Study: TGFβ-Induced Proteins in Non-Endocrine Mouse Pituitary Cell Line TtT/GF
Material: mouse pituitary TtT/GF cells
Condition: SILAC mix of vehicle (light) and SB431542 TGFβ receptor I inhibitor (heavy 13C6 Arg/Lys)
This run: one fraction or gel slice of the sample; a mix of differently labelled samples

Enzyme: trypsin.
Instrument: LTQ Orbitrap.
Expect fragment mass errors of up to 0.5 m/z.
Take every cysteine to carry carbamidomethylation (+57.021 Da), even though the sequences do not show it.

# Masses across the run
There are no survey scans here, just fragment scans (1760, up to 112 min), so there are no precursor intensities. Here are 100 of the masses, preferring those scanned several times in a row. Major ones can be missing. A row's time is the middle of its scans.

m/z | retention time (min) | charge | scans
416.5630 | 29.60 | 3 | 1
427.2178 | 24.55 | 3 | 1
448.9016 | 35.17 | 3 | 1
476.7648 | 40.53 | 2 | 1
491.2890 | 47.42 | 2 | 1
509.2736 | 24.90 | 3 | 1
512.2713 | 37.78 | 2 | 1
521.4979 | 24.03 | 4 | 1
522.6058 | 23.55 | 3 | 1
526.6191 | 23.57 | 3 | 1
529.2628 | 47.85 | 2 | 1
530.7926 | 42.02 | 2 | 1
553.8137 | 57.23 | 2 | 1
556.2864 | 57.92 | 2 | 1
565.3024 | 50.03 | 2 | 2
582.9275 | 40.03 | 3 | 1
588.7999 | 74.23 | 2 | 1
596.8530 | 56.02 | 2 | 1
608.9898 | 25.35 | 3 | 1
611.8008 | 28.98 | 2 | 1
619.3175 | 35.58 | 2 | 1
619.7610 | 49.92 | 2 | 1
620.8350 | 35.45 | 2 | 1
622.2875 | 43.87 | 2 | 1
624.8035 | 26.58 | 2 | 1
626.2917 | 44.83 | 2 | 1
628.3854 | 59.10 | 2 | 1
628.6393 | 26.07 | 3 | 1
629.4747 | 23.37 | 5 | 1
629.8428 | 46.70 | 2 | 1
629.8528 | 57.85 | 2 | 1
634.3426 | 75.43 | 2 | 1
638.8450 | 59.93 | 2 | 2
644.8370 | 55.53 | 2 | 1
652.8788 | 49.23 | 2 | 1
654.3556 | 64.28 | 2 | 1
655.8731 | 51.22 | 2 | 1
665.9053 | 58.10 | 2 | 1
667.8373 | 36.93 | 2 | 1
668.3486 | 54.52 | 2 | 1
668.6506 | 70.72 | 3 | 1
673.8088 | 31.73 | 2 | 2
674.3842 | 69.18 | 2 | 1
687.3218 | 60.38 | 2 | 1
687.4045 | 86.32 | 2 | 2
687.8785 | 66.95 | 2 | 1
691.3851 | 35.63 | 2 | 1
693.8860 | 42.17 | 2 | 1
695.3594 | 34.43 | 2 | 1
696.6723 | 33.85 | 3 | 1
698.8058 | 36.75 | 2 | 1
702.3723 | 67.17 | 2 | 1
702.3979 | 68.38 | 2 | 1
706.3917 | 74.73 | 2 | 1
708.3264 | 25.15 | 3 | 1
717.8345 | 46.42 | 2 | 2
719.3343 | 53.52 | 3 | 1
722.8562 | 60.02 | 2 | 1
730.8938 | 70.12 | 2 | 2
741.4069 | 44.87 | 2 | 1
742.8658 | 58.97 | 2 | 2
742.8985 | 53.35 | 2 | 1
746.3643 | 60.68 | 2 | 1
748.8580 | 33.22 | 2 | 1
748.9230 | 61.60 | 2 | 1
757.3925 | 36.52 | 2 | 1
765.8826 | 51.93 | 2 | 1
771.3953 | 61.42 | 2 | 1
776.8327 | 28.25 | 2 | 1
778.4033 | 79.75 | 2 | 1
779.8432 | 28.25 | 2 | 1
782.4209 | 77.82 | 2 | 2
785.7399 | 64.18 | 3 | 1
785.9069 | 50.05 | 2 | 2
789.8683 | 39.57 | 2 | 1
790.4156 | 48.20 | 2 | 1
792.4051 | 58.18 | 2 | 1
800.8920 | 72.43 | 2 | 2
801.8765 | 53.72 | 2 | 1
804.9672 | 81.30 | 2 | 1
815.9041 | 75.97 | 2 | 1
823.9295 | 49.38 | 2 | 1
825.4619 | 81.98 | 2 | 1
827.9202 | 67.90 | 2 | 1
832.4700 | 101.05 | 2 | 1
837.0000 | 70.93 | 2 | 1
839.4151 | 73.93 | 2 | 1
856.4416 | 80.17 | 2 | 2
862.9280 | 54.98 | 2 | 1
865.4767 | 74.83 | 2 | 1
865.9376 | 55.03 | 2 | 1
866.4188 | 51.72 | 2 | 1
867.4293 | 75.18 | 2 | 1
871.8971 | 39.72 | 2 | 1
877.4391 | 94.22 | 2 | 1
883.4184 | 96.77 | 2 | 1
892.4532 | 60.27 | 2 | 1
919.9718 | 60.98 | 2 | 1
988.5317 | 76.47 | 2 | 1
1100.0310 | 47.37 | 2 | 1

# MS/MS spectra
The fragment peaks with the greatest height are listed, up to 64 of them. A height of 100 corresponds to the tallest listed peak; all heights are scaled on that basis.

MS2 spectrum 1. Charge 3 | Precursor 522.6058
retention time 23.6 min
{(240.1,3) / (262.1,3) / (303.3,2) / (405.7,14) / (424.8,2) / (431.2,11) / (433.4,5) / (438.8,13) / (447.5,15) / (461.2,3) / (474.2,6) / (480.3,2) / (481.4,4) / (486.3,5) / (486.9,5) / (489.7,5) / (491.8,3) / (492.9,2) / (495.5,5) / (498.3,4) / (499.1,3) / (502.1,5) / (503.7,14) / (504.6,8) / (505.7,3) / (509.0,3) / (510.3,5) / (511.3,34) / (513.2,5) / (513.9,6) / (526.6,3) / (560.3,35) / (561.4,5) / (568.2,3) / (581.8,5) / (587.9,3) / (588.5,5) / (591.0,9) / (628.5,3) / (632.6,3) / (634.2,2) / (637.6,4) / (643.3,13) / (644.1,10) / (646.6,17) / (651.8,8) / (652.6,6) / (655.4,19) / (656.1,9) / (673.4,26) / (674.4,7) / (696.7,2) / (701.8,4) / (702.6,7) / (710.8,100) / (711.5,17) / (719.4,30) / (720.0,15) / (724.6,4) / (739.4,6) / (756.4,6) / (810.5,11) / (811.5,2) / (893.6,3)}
Putative peptide: KQEELQHLEQQR
Confidence: near certain
Peak labels: y2 303.3, y6²⁺ 405.7, y3 431.2, b7²⁺ 447.5, b8²⁺ 503.7, y4 560.3, y4+i 561.4, y9²⁺ 591.0, b5 628.5, y10²⁺ or y5-H2O 655.4, y5 673.4, y5+i 674.4, y11-H2O²⁺ or y11-NH3²⁺ 710.8, y11²⁺ 719.4, b6 756.4, y6 810.5, y6+i 811.5

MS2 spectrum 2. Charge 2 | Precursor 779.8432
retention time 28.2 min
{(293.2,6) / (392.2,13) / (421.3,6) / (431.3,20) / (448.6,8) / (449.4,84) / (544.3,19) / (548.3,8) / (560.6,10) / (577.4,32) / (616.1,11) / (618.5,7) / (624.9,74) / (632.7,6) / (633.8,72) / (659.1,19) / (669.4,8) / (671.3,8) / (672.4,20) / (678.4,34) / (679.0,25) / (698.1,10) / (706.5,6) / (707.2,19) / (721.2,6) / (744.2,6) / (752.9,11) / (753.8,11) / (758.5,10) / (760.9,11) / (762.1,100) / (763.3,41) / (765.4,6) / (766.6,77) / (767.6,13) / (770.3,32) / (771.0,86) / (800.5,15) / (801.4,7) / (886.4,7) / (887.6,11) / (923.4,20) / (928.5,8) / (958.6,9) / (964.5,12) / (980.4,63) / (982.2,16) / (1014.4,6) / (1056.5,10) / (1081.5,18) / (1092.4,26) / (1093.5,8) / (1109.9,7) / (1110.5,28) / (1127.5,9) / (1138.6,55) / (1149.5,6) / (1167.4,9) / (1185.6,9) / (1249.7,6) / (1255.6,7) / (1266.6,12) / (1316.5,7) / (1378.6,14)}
Putative peptide: YEQGTGCWQGPNR[+6.0201]
Confidence: near certain
Peak labels: b2 293.2, y3 392.2, b3 421.3, y4-H2O 431.3, y4 449.4, y5 577.4, y11-H2O²⁺ 624.9, y11²⁺ 633.8, y6 763.3, prec-H2O²⁺ 771.0, y7 923.4, b8-H2O 964.5, y8 980.4, y9 1081.5, b9-H2O 1092.4, b9 1110.5, y10 1138.6, b10-H2O 1149.5, b10 1167.4, y11-NH3 1249.7, y11 1266.6, b12 1378.6

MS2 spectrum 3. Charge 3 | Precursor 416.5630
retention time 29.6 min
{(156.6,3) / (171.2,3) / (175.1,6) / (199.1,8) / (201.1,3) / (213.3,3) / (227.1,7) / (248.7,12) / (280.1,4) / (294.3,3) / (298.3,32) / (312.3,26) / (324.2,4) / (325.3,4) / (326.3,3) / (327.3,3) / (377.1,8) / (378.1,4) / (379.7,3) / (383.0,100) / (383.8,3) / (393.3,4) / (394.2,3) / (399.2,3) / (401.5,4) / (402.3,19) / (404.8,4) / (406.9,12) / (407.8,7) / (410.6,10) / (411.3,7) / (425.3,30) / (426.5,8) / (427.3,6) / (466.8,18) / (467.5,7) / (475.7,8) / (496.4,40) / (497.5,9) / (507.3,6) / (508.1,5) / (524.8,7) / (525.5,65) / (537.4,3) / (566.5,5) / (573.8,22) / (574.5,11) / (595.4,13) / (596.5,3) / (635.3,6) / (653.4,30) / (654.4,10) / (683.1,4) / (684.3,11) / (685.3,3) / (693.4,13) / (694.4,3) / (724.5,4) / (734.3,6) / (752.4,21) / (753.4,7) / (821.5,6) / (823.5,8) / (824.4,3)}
Putative peptide: TPVEPEVAIHR
Confidence: near certain
Peak labels: a2 171.2, b2 199.1, y4²⁺ 248.7, y2-H2O 294.3, y5²⁺ or b3 298.3, y2 312.3, y10³⁺ 383.0, y7-H2O²⁺ 402.3, y3 425.3, y3+i 426.5, y4 496.4, y4+i 497.5, y9²⁺ 525.5, b10²⁺ 537.4, y10²⁺ 573.8, y5 595.4, y5+i 596.5, b6 653.4, b6+i 654.4, y6 724.5, b7 752.4, b7+i 753.4, y7 821.5, b8 823.5, b8+i 824.4

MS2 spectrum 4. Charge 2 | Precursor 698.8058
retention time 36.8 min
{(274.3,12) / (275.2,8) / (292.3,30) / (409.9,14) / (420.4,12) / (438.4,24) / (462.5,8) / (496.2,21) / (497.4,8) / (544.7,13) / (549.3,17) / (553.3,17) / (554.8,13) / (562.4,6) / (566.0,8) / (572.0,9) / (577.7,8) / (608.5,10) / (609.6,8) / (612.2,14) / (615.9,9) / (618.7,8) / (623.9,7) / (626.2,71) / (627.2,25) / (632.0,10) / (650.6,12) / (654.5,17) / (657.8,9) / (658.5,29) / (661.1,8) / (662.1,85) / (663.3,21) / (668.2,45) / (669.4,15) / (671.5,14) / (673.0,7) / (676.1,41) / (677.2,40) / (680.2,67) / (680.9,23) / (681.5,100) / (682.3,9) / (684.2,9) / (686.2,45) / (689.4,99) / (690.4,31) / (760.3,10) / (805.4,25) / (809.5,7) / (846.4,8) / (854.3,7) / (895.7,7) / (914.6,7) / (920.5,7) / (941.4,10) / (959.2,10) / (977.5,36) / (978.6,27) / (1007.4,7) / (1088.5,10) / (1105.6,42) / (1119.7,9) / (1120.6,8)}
Putative peptide: YQQGDFGYCPR[+6.0201]
Confidence: near certain
Peak labels: b2-H2O 274.3, b2 292.3, b3 420.4, y3 438.4, y9²⁺ 553.3, y5 658.5, prec-H2O²⁺ 689.4, y6 805.4, y7 920.5, b8-H2O 941.4, y8 977.5, y8+i 978.6, y9-NH3 1088.5, y9 1105.6, b9 1119.7, b9+i 1120.6

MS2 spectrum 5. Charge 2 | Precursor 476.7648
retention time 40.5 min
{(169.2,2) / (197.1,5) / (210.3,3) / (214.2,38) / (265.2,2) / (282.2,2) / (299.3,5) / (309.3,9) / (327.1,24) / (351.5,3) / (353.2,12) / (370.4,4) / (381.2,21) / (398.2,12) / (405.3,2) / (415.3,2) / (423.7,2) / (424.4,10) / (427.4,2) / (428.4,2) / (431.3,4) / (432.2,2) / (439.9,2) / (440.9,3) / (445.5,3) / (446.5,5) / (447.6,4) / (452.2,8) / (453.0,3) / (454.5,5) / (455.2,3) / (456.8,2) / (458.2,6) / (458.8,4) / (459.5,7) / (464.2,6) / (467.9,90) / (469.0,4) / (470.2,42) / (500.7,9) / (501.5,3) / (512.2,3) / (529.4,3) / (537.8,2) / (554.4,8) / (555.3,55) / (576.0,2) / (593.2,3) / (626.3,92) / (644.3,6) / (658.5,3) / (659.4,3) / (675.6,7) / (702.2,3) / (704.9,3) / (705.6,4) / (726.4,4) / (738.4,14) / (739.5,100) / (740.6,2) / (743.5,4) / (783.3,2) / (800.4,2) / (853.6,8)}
Putative peptide: VNLAMDVGK[+6.0201]
Confidence: near certain
Peak labels: b2-NH3 197.1, y2 210.3, b2 214.2, a3 299.3, y3 or b3-H2O 309.3, b3 327.1, b4-NH3 381.2, b4 398.2, y4 424.4, prec-H2O²⁺ 467.9, b5-NH3 512.2, b5 529.4, y5 555.3, y6 626.3, b6 644.3, b7-NH3 726.4, y7 739.5, y7+i 740.6, b7 743.5, b8 800.4, y8 853.6

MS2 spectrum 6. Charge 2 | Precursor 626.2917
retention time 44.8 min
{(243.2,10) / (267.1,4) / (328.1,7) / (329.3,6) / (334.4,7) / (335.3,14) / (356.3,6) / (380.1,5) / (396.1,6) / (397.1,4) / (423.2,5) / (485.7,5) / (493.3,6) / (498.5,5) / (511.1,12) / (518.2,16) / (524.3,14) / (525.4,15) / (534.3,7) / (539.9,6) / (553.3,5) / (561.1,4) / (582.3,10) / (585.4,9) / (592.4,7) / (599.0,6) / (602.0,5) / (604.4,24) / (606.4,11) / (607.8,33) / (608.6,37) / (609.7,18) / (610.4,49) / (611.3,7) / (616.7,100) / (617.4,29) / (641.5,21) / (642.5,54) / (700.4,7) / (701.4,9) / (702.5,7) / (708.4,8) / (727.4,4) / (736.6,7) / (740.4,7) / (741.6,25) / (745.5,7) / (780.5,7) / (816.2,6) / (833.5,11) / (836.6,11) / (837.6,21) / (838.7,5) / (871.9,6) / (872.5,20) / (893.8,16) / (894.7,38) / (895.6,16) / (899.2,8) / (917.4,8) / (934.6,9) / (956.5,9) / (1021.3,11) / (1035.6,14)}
Putative peptide: TDYMVGSYGPR[+6.0201]
Confidence: near certain
Peak labels: y3 335.3, b4-H2O 493.3, y4 498.5, b4 511.1, y5 585.4, b5-H2O 592.4, b5 610.4, b5+i 611.3, prec-H2O²⁺ 617.4, y6 642.5, y7 741.6, y8 872.5, b8 917.4, b9-H2O 956.5, y9 1035.6

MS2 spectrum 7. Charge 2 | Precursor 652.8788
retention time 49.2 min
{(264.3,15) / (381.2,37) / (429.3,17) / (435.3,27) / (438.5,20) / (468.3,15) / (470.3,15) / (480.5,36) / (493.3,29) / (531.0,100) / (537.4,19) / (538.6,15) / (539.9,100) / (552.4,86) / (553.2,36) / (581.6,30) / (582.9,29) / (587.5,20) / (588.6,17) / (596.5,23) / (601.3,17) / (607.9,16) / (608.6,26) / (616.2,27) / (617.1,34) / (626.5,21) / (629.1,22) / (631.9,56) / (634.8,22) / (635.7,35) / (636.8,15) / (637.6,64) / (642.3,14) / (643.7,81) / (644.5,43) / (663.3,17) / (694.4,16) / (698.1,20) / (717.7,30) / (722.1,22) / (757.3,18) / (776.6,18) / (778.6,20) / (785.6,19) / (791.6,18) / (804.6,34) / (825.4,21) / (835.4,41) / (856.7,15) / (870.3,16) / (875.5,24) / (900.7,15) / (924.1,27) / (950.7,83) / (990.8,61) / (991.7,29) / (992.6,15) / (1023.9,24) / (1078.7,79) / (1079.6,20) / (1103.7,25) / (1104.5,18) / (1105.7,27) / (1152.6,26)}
Putative peptide: ILQDGGLQVVEK[+6.0201]
Confidence: near certain
Peak labels: y2-H2O 264.3, y3 381.2, b4 470.3, y4 480.5, y10²⁺ 539.9, y11²⁺ 596.5, y5 608.6, prec-H2O²⁺ 643.7, y7 778.6, b8 825.4, y8 835.4, y9 950.7, y10 1078.7, y10+i 1079.6, b11 1152.6

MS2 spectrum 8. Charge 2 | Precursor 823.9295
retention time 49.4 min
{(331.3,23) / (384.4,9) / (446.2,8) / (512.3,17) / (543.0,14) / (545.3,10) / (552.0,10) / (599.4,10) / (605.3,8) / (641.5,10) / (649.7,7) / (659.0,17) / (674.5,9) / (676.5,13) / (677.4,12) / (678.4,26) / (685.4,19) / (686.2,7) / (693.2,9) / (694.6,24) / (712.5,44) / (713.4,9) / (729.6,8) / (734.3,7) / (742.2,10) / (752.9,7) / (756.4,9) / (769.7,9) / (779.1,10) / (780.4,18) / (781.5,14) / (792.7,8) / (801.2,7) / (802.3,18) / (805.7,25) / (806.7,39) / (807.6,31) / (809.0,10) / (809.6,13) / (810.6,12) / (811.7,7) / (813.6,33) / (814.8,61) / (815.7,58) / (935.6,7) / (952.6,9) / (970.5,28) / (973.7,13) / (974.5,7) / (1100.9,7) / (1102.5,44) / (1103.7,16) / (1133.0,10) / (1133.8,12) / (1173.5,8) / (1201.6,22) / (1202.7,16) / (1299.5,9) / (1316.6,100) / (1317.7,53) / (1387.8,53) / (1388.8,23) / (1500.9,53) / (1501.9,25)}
Putative peptide: RQVQSLTCEVDALK
Confidence: near certain
Peak labels: y3 331.3, b3 384.4, y4 446.2, b4 512.3, y5 545.3, b9²⁺ 552.0, b5 599.4, b11²⁺ 659.0, y6 674.5, b6-H2O or b12²⁺ 694.6, b6 712.5, b6+i 713.4, b7 813.6, prec-H2O²⁺ 814.8, y8 935.6, b8 973.7, b8+i 974.5, b9 1102.5, b9+i 1103.7, a10 1173.5, b10 1201.6, b10+i 1202.7, b11-NH3 1299.5, b11 1316.6, b11+i 1317.7, b12 1387.8, b12+i 1388.8, b13 1500.9, b13+i 1501.9

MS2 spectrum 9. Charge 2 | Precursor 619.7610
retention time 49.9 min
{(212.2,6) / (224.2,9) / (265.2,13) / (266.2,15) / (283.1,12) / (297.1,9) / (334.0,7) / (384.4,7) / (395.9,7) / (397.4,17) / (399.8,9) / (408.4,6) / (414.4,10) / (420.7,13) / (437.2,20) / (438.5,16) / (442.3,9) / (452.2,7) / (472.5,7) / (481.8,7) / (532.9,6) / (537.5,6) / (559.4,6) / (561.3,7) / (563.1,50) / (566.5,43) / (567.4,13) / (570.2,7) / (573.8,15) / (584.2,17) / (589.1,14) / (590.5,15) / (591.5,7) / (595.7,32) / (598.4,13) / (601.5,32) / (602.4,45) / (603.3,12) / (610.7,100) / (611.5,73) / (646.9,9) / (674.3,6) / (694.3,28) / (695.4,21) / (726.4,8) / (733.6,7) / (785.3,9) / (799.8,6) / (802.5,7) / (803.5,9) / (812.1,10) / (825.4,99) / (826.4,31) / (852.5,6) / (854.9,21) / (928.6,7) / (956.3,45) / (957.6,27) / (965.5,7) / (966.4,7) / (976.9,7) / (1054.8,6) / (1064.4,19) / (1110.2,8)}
Putative peptide: NPAMMQEMMR
Confidence: near certain
Peak labels: b2 212.2, b3-H2O 265.2, b3-NH3 266.2, b3 283.1, b4 414.4, y3 437.2, y9²⁺ 563.1, y4 566.5, y4+i 567.4, prec-H2O²⁺ 610.7, y5 694.3, b7-NH3 785.3, b7 802.5, y6 825.4, y6+i 826.4, y7 956.3, b9 1064.4

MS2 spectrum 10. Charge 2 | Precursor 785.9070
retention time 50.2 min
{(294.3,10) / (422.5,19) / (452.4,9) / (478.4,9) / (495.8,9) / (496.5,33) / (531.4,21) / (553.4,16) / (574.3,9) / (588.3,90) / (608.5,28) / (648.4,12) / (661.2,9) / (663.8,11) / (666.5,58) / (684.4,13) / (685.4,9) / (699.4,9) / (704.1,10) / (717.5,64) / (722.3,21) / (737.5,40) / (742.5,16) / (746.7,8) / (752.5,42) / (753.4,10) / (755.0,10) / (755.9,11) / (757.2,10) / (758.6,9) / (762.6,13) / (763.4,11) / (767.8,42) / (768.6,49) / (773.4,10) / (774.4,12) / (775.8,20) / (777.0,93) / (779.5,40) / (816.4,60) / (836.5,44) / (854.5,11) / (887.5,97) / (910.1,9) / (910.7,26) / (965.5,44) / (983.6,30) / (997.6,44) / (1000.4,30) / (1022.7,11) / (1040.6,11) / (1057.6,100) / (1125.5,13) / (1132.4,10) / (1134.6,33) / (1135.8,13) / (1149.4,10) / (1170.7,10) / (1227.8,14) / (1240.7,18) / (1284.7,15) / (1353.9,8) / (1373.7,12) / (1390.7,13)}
Putative peptide: GAGTGGLGLAVEGPSEAK
Confidence: near certain
Peak labels: y5 531.4, b8-H2O 553.4, y6 588.3, b9-H2O 666.5, b9 684.4, y7-H2O 699.4, y7 717.5, b10-H2O 737.5, prec-H2O²⁺ 777.0, y8 816.4, b11-H2O 836.5, b11 854.5, y9 887.5, b12 983.6, b13-H2O 1022.7, b13 1040.6, y11 1057.6, y12 1170.7, y13 1227.8, y14 1284.7

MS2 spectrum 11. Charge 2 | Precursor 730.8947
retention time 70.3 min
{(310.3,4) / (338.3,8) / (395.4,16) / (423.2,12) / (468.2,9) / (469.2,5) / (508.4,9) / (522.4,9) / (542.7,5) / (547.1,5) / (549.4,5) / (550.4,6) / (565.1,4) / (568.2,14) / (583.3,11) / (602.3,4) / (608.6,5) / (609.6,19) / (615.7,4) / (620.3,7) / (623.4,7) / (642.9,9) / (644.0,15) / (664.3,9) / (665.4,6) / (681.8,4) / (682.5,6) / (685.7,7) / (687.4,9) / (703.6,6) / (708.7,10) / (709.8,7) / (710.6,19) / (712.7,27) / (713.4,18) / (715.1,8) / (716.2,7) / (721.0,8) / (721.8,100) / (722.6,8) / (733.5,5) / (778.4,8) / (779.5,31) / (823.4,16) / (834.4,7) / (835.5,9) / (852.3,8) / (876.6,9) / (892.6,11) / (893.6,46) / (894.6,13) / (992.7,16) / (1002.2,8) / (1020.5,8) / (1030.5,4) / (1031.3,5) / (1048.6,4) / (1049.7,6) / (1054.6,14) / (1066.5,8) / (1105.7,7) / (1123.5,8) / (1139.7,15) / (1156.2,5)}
Putative peptide: SSFFVNGLTLGGQK[+6.0201]
Confidence: near certain
Peak labels: y3 338.3, y4 395.4, y5 508.4, b5-H2O 550.4, b5 568.2, y12²⁺ 644.0, b6-H2O 664.3, b6 682.5, y13²⁺ 687.4, prec-H2O²⁺ 721.8, y8 779.5, b8-H2O 834.4, b8-NH3 835.5, y9-NH3 876.6, y9 893.6, y9+i 894.6, y10 992.7, b10-H2O 1048.6, b10-NH3 1049.7, b10 1066.5, b11-H2O 1105.7, b11 1123.5, y11 1139.7

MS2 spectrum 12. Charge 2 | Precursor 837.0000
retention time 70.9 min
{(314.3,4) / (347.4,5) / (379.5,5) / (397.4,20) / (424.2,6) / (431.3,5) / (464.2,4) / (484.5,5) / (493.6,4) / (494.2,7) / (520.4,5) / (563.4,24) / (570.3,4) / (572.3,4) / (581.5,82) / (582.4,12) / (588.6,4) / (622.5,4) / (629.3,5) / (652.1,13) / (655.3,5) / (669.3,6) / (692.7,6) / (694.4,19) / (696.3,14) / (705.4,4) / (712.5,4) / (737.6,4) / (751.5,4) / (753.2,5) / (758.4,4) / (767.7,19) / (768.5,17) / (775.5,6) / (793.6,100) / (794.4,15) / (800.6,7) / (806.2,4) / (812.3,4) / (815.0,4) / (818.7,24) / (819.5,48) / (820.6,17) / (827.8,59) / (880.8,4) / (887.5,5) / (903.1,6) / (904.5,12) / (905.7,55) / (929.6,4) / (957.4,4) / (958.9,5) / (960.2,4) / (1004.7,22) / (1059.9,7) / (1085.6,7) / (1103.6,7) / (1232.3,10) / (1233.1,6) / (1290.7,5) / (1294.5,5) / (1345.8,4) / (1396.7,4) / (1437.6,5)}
Putative peptide: QAQIEVVPSASALIIK[+6.0201]
Confidence: near certain
Peak labels: y3 379.5, b4-NH3 424.2, y5 563.4, b5 570.3, b6 669.3, y14²⁺ 737.6, b7-NH3 751.5, b7 768.5, prec-H2O²⁺ 827.8, y9 905.7, y10 1004.7, y13 1345.8

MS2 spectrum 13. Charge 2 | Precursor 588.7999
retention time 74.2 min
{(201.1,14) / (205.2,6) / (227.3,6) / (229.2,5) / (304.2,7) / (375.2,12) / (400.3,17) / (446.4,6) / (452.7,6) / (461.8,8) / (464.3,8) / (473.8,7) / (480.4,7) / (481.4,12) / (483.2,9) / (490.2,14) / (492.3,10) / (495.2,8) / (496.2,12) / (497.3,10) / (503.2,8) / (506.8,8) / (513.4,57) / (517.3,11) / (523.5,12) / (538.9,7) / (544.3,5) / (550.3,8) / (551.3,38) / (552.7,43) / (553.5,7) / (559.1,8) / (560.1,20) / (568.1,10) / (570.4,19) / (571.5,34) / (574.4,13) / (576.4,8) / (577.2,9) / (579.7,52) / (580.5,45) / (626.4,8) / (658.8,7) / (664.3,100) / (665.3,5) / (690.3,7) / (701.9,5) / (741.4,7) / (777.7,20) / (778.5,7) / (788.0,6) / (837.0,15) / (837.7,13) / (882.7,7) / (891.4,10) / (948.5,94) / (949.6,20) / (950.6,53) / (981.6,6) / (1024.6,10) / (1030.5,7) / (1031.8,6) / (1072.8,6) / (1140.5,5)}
Putative peptide: DIGNIISDAMK
Confidence: near certain
Peak labels: a2 201.1, b2 229.2, b4 400.3, y4 464.3, b5-H2O 495.2, b5 513.4, y5 551.3, prec-H2O²⁺ 579.7, b6 626.4, y6 664.3, y6+i 665.3, y7 777.7, y7+i 778.5, y8 891.4, y9 948.5, y9+i 949.6, b10 1030.5

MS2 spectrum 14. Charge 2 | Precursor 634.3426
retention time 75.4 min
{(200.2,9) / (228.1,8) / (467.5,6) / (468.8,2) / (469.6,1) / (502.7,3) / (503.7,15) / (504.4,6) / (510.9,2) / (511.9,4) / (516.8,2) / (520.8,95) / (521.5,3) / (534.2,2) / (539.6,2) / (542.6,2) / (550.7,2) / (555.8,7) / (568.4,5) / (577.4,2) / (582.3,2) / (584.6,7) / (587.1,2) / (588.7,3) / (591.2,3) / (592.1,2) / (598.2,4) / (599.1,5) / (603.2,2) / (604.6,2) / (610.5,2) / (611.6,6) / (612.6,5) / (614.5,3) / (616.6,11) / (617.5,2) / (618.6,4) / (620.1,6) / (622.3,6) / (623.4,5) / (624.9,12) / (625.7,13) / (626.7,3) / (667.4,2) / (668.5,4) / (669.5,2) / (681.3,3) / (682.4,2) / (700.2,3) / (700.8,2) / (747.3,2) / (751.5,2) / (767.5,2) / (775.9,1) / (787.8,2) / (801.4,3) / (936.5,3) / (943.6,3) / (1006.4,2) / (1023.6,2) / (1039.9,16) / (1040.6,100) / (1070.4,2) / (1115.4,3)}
Putative peptide: NLPFDLTWQK[+6.0201]
Confidence: near certain
Peak labels: a2 200.2, b2 228.1, y3 467.5, y8²⁺ 520.8, y4 568.4, y9²⁺ 577.4, prec-H2O²⁺ 625.7, b7 801.4, y7 943.6, y8 1040.6, b9 1115.4

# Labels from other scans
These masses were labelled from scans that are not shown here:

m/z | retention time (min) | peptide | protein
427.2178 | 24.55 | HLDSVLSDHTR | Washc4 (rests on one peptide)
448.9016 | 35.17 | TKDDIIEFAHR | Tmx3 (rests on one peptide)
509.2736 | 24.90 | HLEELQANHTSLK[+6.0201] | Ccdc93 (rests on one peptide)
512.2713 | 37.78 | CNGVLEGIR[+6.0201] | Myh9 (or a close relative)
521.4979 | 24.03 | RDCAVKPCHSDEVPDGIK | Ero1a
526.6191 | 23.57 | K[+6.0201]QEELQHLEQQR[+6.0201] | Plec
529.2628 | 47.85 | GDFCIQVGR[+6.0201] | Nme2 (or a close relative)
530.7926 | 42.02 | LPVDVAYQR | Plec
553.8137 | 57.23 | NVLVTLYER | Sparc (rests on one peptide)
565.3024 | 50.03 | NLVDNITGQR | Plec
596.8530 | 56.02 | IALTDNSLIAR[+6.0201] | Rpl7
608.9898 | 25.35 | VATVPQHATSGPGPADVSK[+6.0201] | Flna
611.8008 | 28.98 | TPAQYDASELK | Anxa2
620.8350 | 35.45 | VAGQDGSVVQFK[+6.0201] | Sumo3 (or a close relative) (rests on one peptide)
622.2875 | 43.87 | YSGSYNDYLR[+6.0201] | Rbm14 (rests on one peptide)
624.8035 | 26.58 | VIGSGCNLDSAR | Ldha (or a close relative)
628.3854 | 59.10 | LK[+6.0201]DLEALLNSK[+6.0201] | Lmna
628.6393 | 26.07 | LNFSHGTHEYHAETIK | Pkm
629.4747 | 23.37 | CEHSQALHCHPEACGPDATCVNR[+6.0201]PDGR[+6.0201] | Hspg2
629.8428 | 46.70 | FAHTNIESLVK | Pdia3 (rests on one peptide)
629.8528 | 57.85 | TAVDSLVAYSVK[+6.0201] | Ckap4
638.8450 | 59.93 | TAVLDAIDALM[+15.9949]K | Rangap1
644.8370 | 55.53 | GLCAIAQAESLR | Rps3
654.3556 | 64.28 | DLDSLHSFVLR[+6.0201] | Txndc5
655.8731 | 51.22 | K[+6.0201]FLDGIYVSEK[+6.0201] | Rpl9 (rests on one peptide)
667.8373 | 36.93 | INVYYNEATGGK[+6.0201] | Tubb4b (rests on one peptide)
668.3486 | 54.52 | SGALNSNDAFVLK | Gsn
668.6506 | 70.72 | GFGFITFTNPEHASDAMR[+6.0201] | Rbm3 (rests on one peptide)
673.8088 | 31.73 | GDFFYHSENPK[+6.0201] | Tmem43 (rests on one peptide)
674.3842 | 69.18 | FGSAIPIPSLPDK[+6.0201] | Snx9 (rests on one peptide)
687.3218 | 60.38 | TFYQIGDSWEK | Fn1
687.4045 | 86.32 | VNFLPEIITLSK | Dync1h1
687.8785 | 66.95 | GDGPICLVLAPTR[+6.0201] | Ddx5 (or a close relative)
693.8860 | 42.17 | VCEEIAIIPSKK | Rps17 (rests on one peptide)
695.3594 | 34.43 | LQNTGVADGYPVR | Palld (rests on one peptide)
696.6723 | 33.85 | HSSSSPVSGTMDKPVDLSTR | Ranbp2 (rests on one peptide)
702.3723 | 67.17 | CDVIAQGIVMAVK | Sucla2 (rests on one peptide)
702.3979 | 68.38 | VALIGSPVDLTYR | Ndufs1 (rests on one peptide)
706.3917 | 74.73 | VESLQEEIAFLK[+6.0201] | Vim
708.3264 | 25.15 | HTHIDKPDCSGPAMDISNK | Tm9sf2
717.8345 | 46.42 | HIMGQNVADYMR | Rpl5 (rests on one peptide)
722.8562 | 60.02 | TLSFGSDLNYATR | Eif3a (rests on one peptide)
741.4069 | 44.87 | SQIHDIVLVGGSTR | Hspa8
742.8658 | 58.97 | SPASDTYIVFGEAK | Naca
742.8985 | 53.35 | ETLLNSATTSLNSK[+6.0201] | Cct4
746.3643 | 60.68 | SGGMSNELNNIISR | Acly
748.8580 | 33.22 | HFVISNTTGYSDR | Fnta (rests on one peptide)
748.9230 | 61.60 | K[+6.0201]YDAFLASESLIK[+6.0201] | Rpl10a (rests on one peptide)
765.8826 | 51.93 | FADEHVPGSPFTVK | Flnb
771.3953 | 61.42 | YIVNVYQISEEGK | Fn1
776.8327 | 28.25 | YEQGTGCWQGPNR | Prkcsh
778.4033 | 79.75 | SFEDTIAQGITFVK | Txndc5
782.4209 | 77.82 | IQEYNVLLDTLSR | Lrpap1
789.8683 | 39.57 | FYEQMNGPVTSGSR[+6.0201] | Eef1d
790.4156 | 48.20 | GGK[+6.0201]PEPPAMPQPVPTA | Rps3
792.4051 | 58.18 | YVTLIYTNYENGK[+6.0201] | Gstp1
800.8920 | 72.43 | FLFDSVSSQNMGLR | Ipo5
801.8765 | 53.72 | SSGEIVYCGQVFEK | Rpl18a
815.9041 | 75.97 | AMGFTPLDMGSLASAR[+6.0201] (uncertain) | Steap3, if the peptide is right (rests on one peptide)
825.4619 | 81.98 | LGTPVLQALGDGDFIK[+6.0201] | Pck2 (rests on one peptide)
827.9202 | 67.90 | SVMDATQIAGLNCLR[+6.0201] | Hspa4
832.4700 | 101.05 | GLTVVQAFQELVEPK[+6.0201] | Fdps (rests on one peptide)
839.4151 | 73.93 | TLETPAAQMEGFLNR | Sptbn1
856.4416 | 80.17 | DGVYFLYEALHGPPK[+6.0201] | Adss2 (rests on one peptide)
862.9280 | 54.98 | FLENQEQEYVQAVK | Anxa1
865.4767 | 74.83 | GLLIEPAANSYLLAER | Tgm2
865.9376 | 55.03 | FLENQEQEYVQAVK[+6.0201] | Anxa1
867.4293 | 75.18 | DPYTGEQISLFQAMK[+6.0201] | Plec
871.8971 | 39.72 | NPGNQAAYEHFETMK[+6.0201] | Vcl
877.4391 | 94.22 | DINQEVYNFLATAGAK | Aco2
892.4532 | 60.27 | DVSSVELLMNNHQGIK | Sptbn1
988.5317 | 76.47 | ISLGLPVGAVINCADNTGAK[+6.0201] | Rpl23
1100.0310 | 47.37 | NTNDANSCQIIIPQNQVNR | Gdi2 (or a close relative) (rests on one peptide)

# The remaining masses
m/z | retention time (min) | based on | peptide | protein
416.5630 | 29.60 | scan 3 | TPVEPEVAIHR | Rps20
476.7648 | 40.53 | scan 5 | VNLAMDVGK[+6.0201] | Pkm
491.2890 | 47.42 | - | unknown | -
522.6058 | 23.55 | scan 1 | KQEELQHLEQQR | Plec
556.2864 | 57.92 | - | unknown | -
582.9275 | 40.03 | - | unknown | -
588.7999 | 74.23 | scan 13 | DIGNIISDAMK | Hspd1
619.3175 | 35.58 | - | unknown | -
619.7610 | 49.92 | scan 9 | NPAMMQEMMR | Ubqln2 (or a close relative)
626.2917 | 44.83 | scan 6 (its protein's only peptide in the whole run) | TDYMVGSYGPR[+6.0201] | Arhgdia (rests on one peptide)
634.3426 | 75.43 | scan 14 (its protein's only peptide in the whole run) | NLPFDLTWQK[+6.0201] | Myef2 (rests on one peptide)
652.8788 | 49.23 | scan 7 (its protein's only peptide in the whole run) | ILQDGGLQVVEK[+6.0201] | Phgdh (rests on one peptide)
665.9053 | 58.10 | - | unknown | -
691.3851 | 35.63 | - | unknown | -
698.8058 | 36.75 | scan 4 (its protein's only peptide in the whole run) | YQQGDFGYCPR[+6.0201] | Csnk2b (rests on one peptide)
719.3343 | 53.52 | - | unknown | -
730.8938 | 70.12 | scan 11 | SSFFVNGLTLGGQK[+6.0201] | Pfn1
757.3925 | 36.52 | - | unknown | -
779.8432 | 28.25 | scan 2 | YEQGTGCWQGPNR[+6.0201] | Prkcsh
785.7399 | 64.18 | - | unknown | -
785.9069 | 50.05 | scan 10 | GAGTGGLGLAVEGPSEAK | Flna
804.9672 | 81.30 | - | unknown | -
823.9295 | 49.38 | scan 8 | RQVQSLTCEVDALK | Vim
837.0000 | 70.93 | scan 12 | QAQIEVVPSASALIIK[+6.0201] | Rpl12
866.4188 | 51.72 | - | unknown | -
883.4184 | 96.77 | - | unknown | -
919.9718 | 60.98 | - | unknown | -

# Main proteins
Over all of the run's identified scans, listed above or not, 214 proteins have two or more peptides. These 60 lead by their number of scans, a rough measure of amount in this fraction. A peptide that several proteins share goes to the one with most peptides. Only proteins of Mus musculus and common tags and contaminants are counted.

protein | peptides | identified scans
Plectin (Plec, Q9QXS1) | 24 | 41
Fibronectin (Fn1, P11276) | 23 | 29
Filamin-A (Flna, Q8BTM8) | 19 | 27
AHNAK nucleoprotein (Ahnak, E9Q616) | 15 | 23
Myosin-9 (Myh9, Q8VDD5) | 11 | 19
Actin, cytoplasmic 2 (Actg1, P63260) (or a close relative) | 8 | 18
Histone H4 (H4c1, P62806) | 4 | 18
Filamin-B (Flnb, Q80X90) | 12 | 17
Vimentin (Vim, P20152) | 11 | 17
Prelamin-A/C (Lmna, P48678) | 10 | 16
Pyruvate kinase PKM (Pkm, P52480) | 9 | 15
Prolow-density lipoprotein receptor-related protein 1 (Lrp1, Q91ZX7) | 9 | 12
Vinculin (Vcl, Q64727) | 9 | 12
Collagen alpha-1(I) chain (Col1a1, P11087) | 9 | 12
Collagen alpha-2(I) chain (Col1a2, Q01149) | 9 | 12
Endoplasmin (Hsp90b1, P08113) | 8 | 12
Alpha-actinin-4 (Actn4, P57780) | 7 | 12
ATP synthase F(1) complex catalytic subunit beta, mitochondrial (Atp5f1b, P56480) | 5 | 12
Tubulin beta-5 chain (Tubb5, P99024) | 8 | 11
Stress-70 protein, mitochondrial (Hspa9, P38647) | 7 | 11
Heat shock cognate 71 kDa protein (Hspa8, P63017) | 8 | 10
Talin-1 (Tln1, P26039) | 8 | 9
Heat shock protein HSP 90-beta (Hsp90ab1, P11499) | 7 | 9
Clathrin heavy chain 1 (Cltc, Q68FD5) | 7 | 9
Alpha-enolase (Eno1, P17182) | 6 | 9
Annexin A2 (Anxa2, P07356) | 6 | 9
Spectrin alpha chain, non-erythrocytic 1 (Sptan1, P16546) | 6 | 9
Phosphoglycerate kinase 1 (Pgk1, P09411) | 6 | 8
Tubulin alpha-1A chain (Tuba1a, P68369) (or a close relative) | 6 | 8
ATP synthase F(1) complex subunit alpha, mitochondrial (Atp5f1a, Q03265) | 5 | 8
Aconitate hydratase, mitochondrial (Aco2, Q99KI0) | 4 | 8
Cytoskeleton-associated protein 4 (Ckap4, Q8BMK4) | 5 | 7
Serpin B6 (Serpinb6, Q60854) | 5 | 7
Annexin A1 (Anxa1, P10107) | 5 | 7
Annexin A6 (Anxa6, P14824) | 5 | 7
Basement membrane-specific heparan sulfate proteoglycan core protein (Hspg2, E9PZ16) | 5 | 7
Hexokinase-1 (Hk1, P17710) | 4 | 7
RNA-binding protein FUS (Fus, P56959) | 3 | 7
Heterogeneous nuclear ribonucleoprotein M (Hnrnpm, Q9D0E1) | 5 | 6
Unconventional myosin-Ic (Myo1c, Q9WTI7) | 5 | 6
Elongation factor 2 (Eef2, P58252) | 4 | 6
Gelsolin (Gsn, P13020) | 4 | 6
Protein disulfide-isomerase (P4hb, P09103) | 4 | 6
Cytoplasmic dynein 1 heavy chain 1 (Dync1h1, Q9JHU4) | 4 | 6
Probable ATP-dependent RNA helicase DDX5 (Ddx5, Q61656) | 4 | 6
Serpin H1 (Serpinh1, P19324) | 4 | 6
Dihydropyrimidinase-related protein 3 (Dpysl3, Q62188) | 4 | 6
Thioredoxin domain-containing protein 5 (Txndc5, Q91W90) | 3 | 6
Large ribosomal subunit protein uL11 (Rpl12, P35979) | 3 | 6
T-complex protein 1 subunit epsilon (Cct5, P80316) | 3 | 6
Serine hydroxymethyltransferase, mitochondrial (Shmt2, Q9CZN7) | 3 | 6
Galectin-1 (Lgals1, P16045) | 3 | 6
Endoplasmic reticulum chaperone BiP (Hspa5, P20029) | 5 | 5
Large ribosomal subunit protein uL4 (Rpl4, Q9D8E6) | 4 | 5
Fibulin-2 (Fbln2, P37889) | 4 | 5
Polyadenylate-binding protein 1 (Pabpc1, P29341) | 4 | 5
Spectrin beta chain, non-erythrocytic 1 (Sptbn1, Q62261) | 4 | 5
Fructose-bisphosphate aldolase A (Aldoa, P05064) | 4 | 5
Ras GTPase-activating-like protein IQGAP1 (Iqgap1, Q9JKF1) | 4 | 5
Malate dehydrogenase, mitochondrial (Mdh2, P08249) | 4 | 5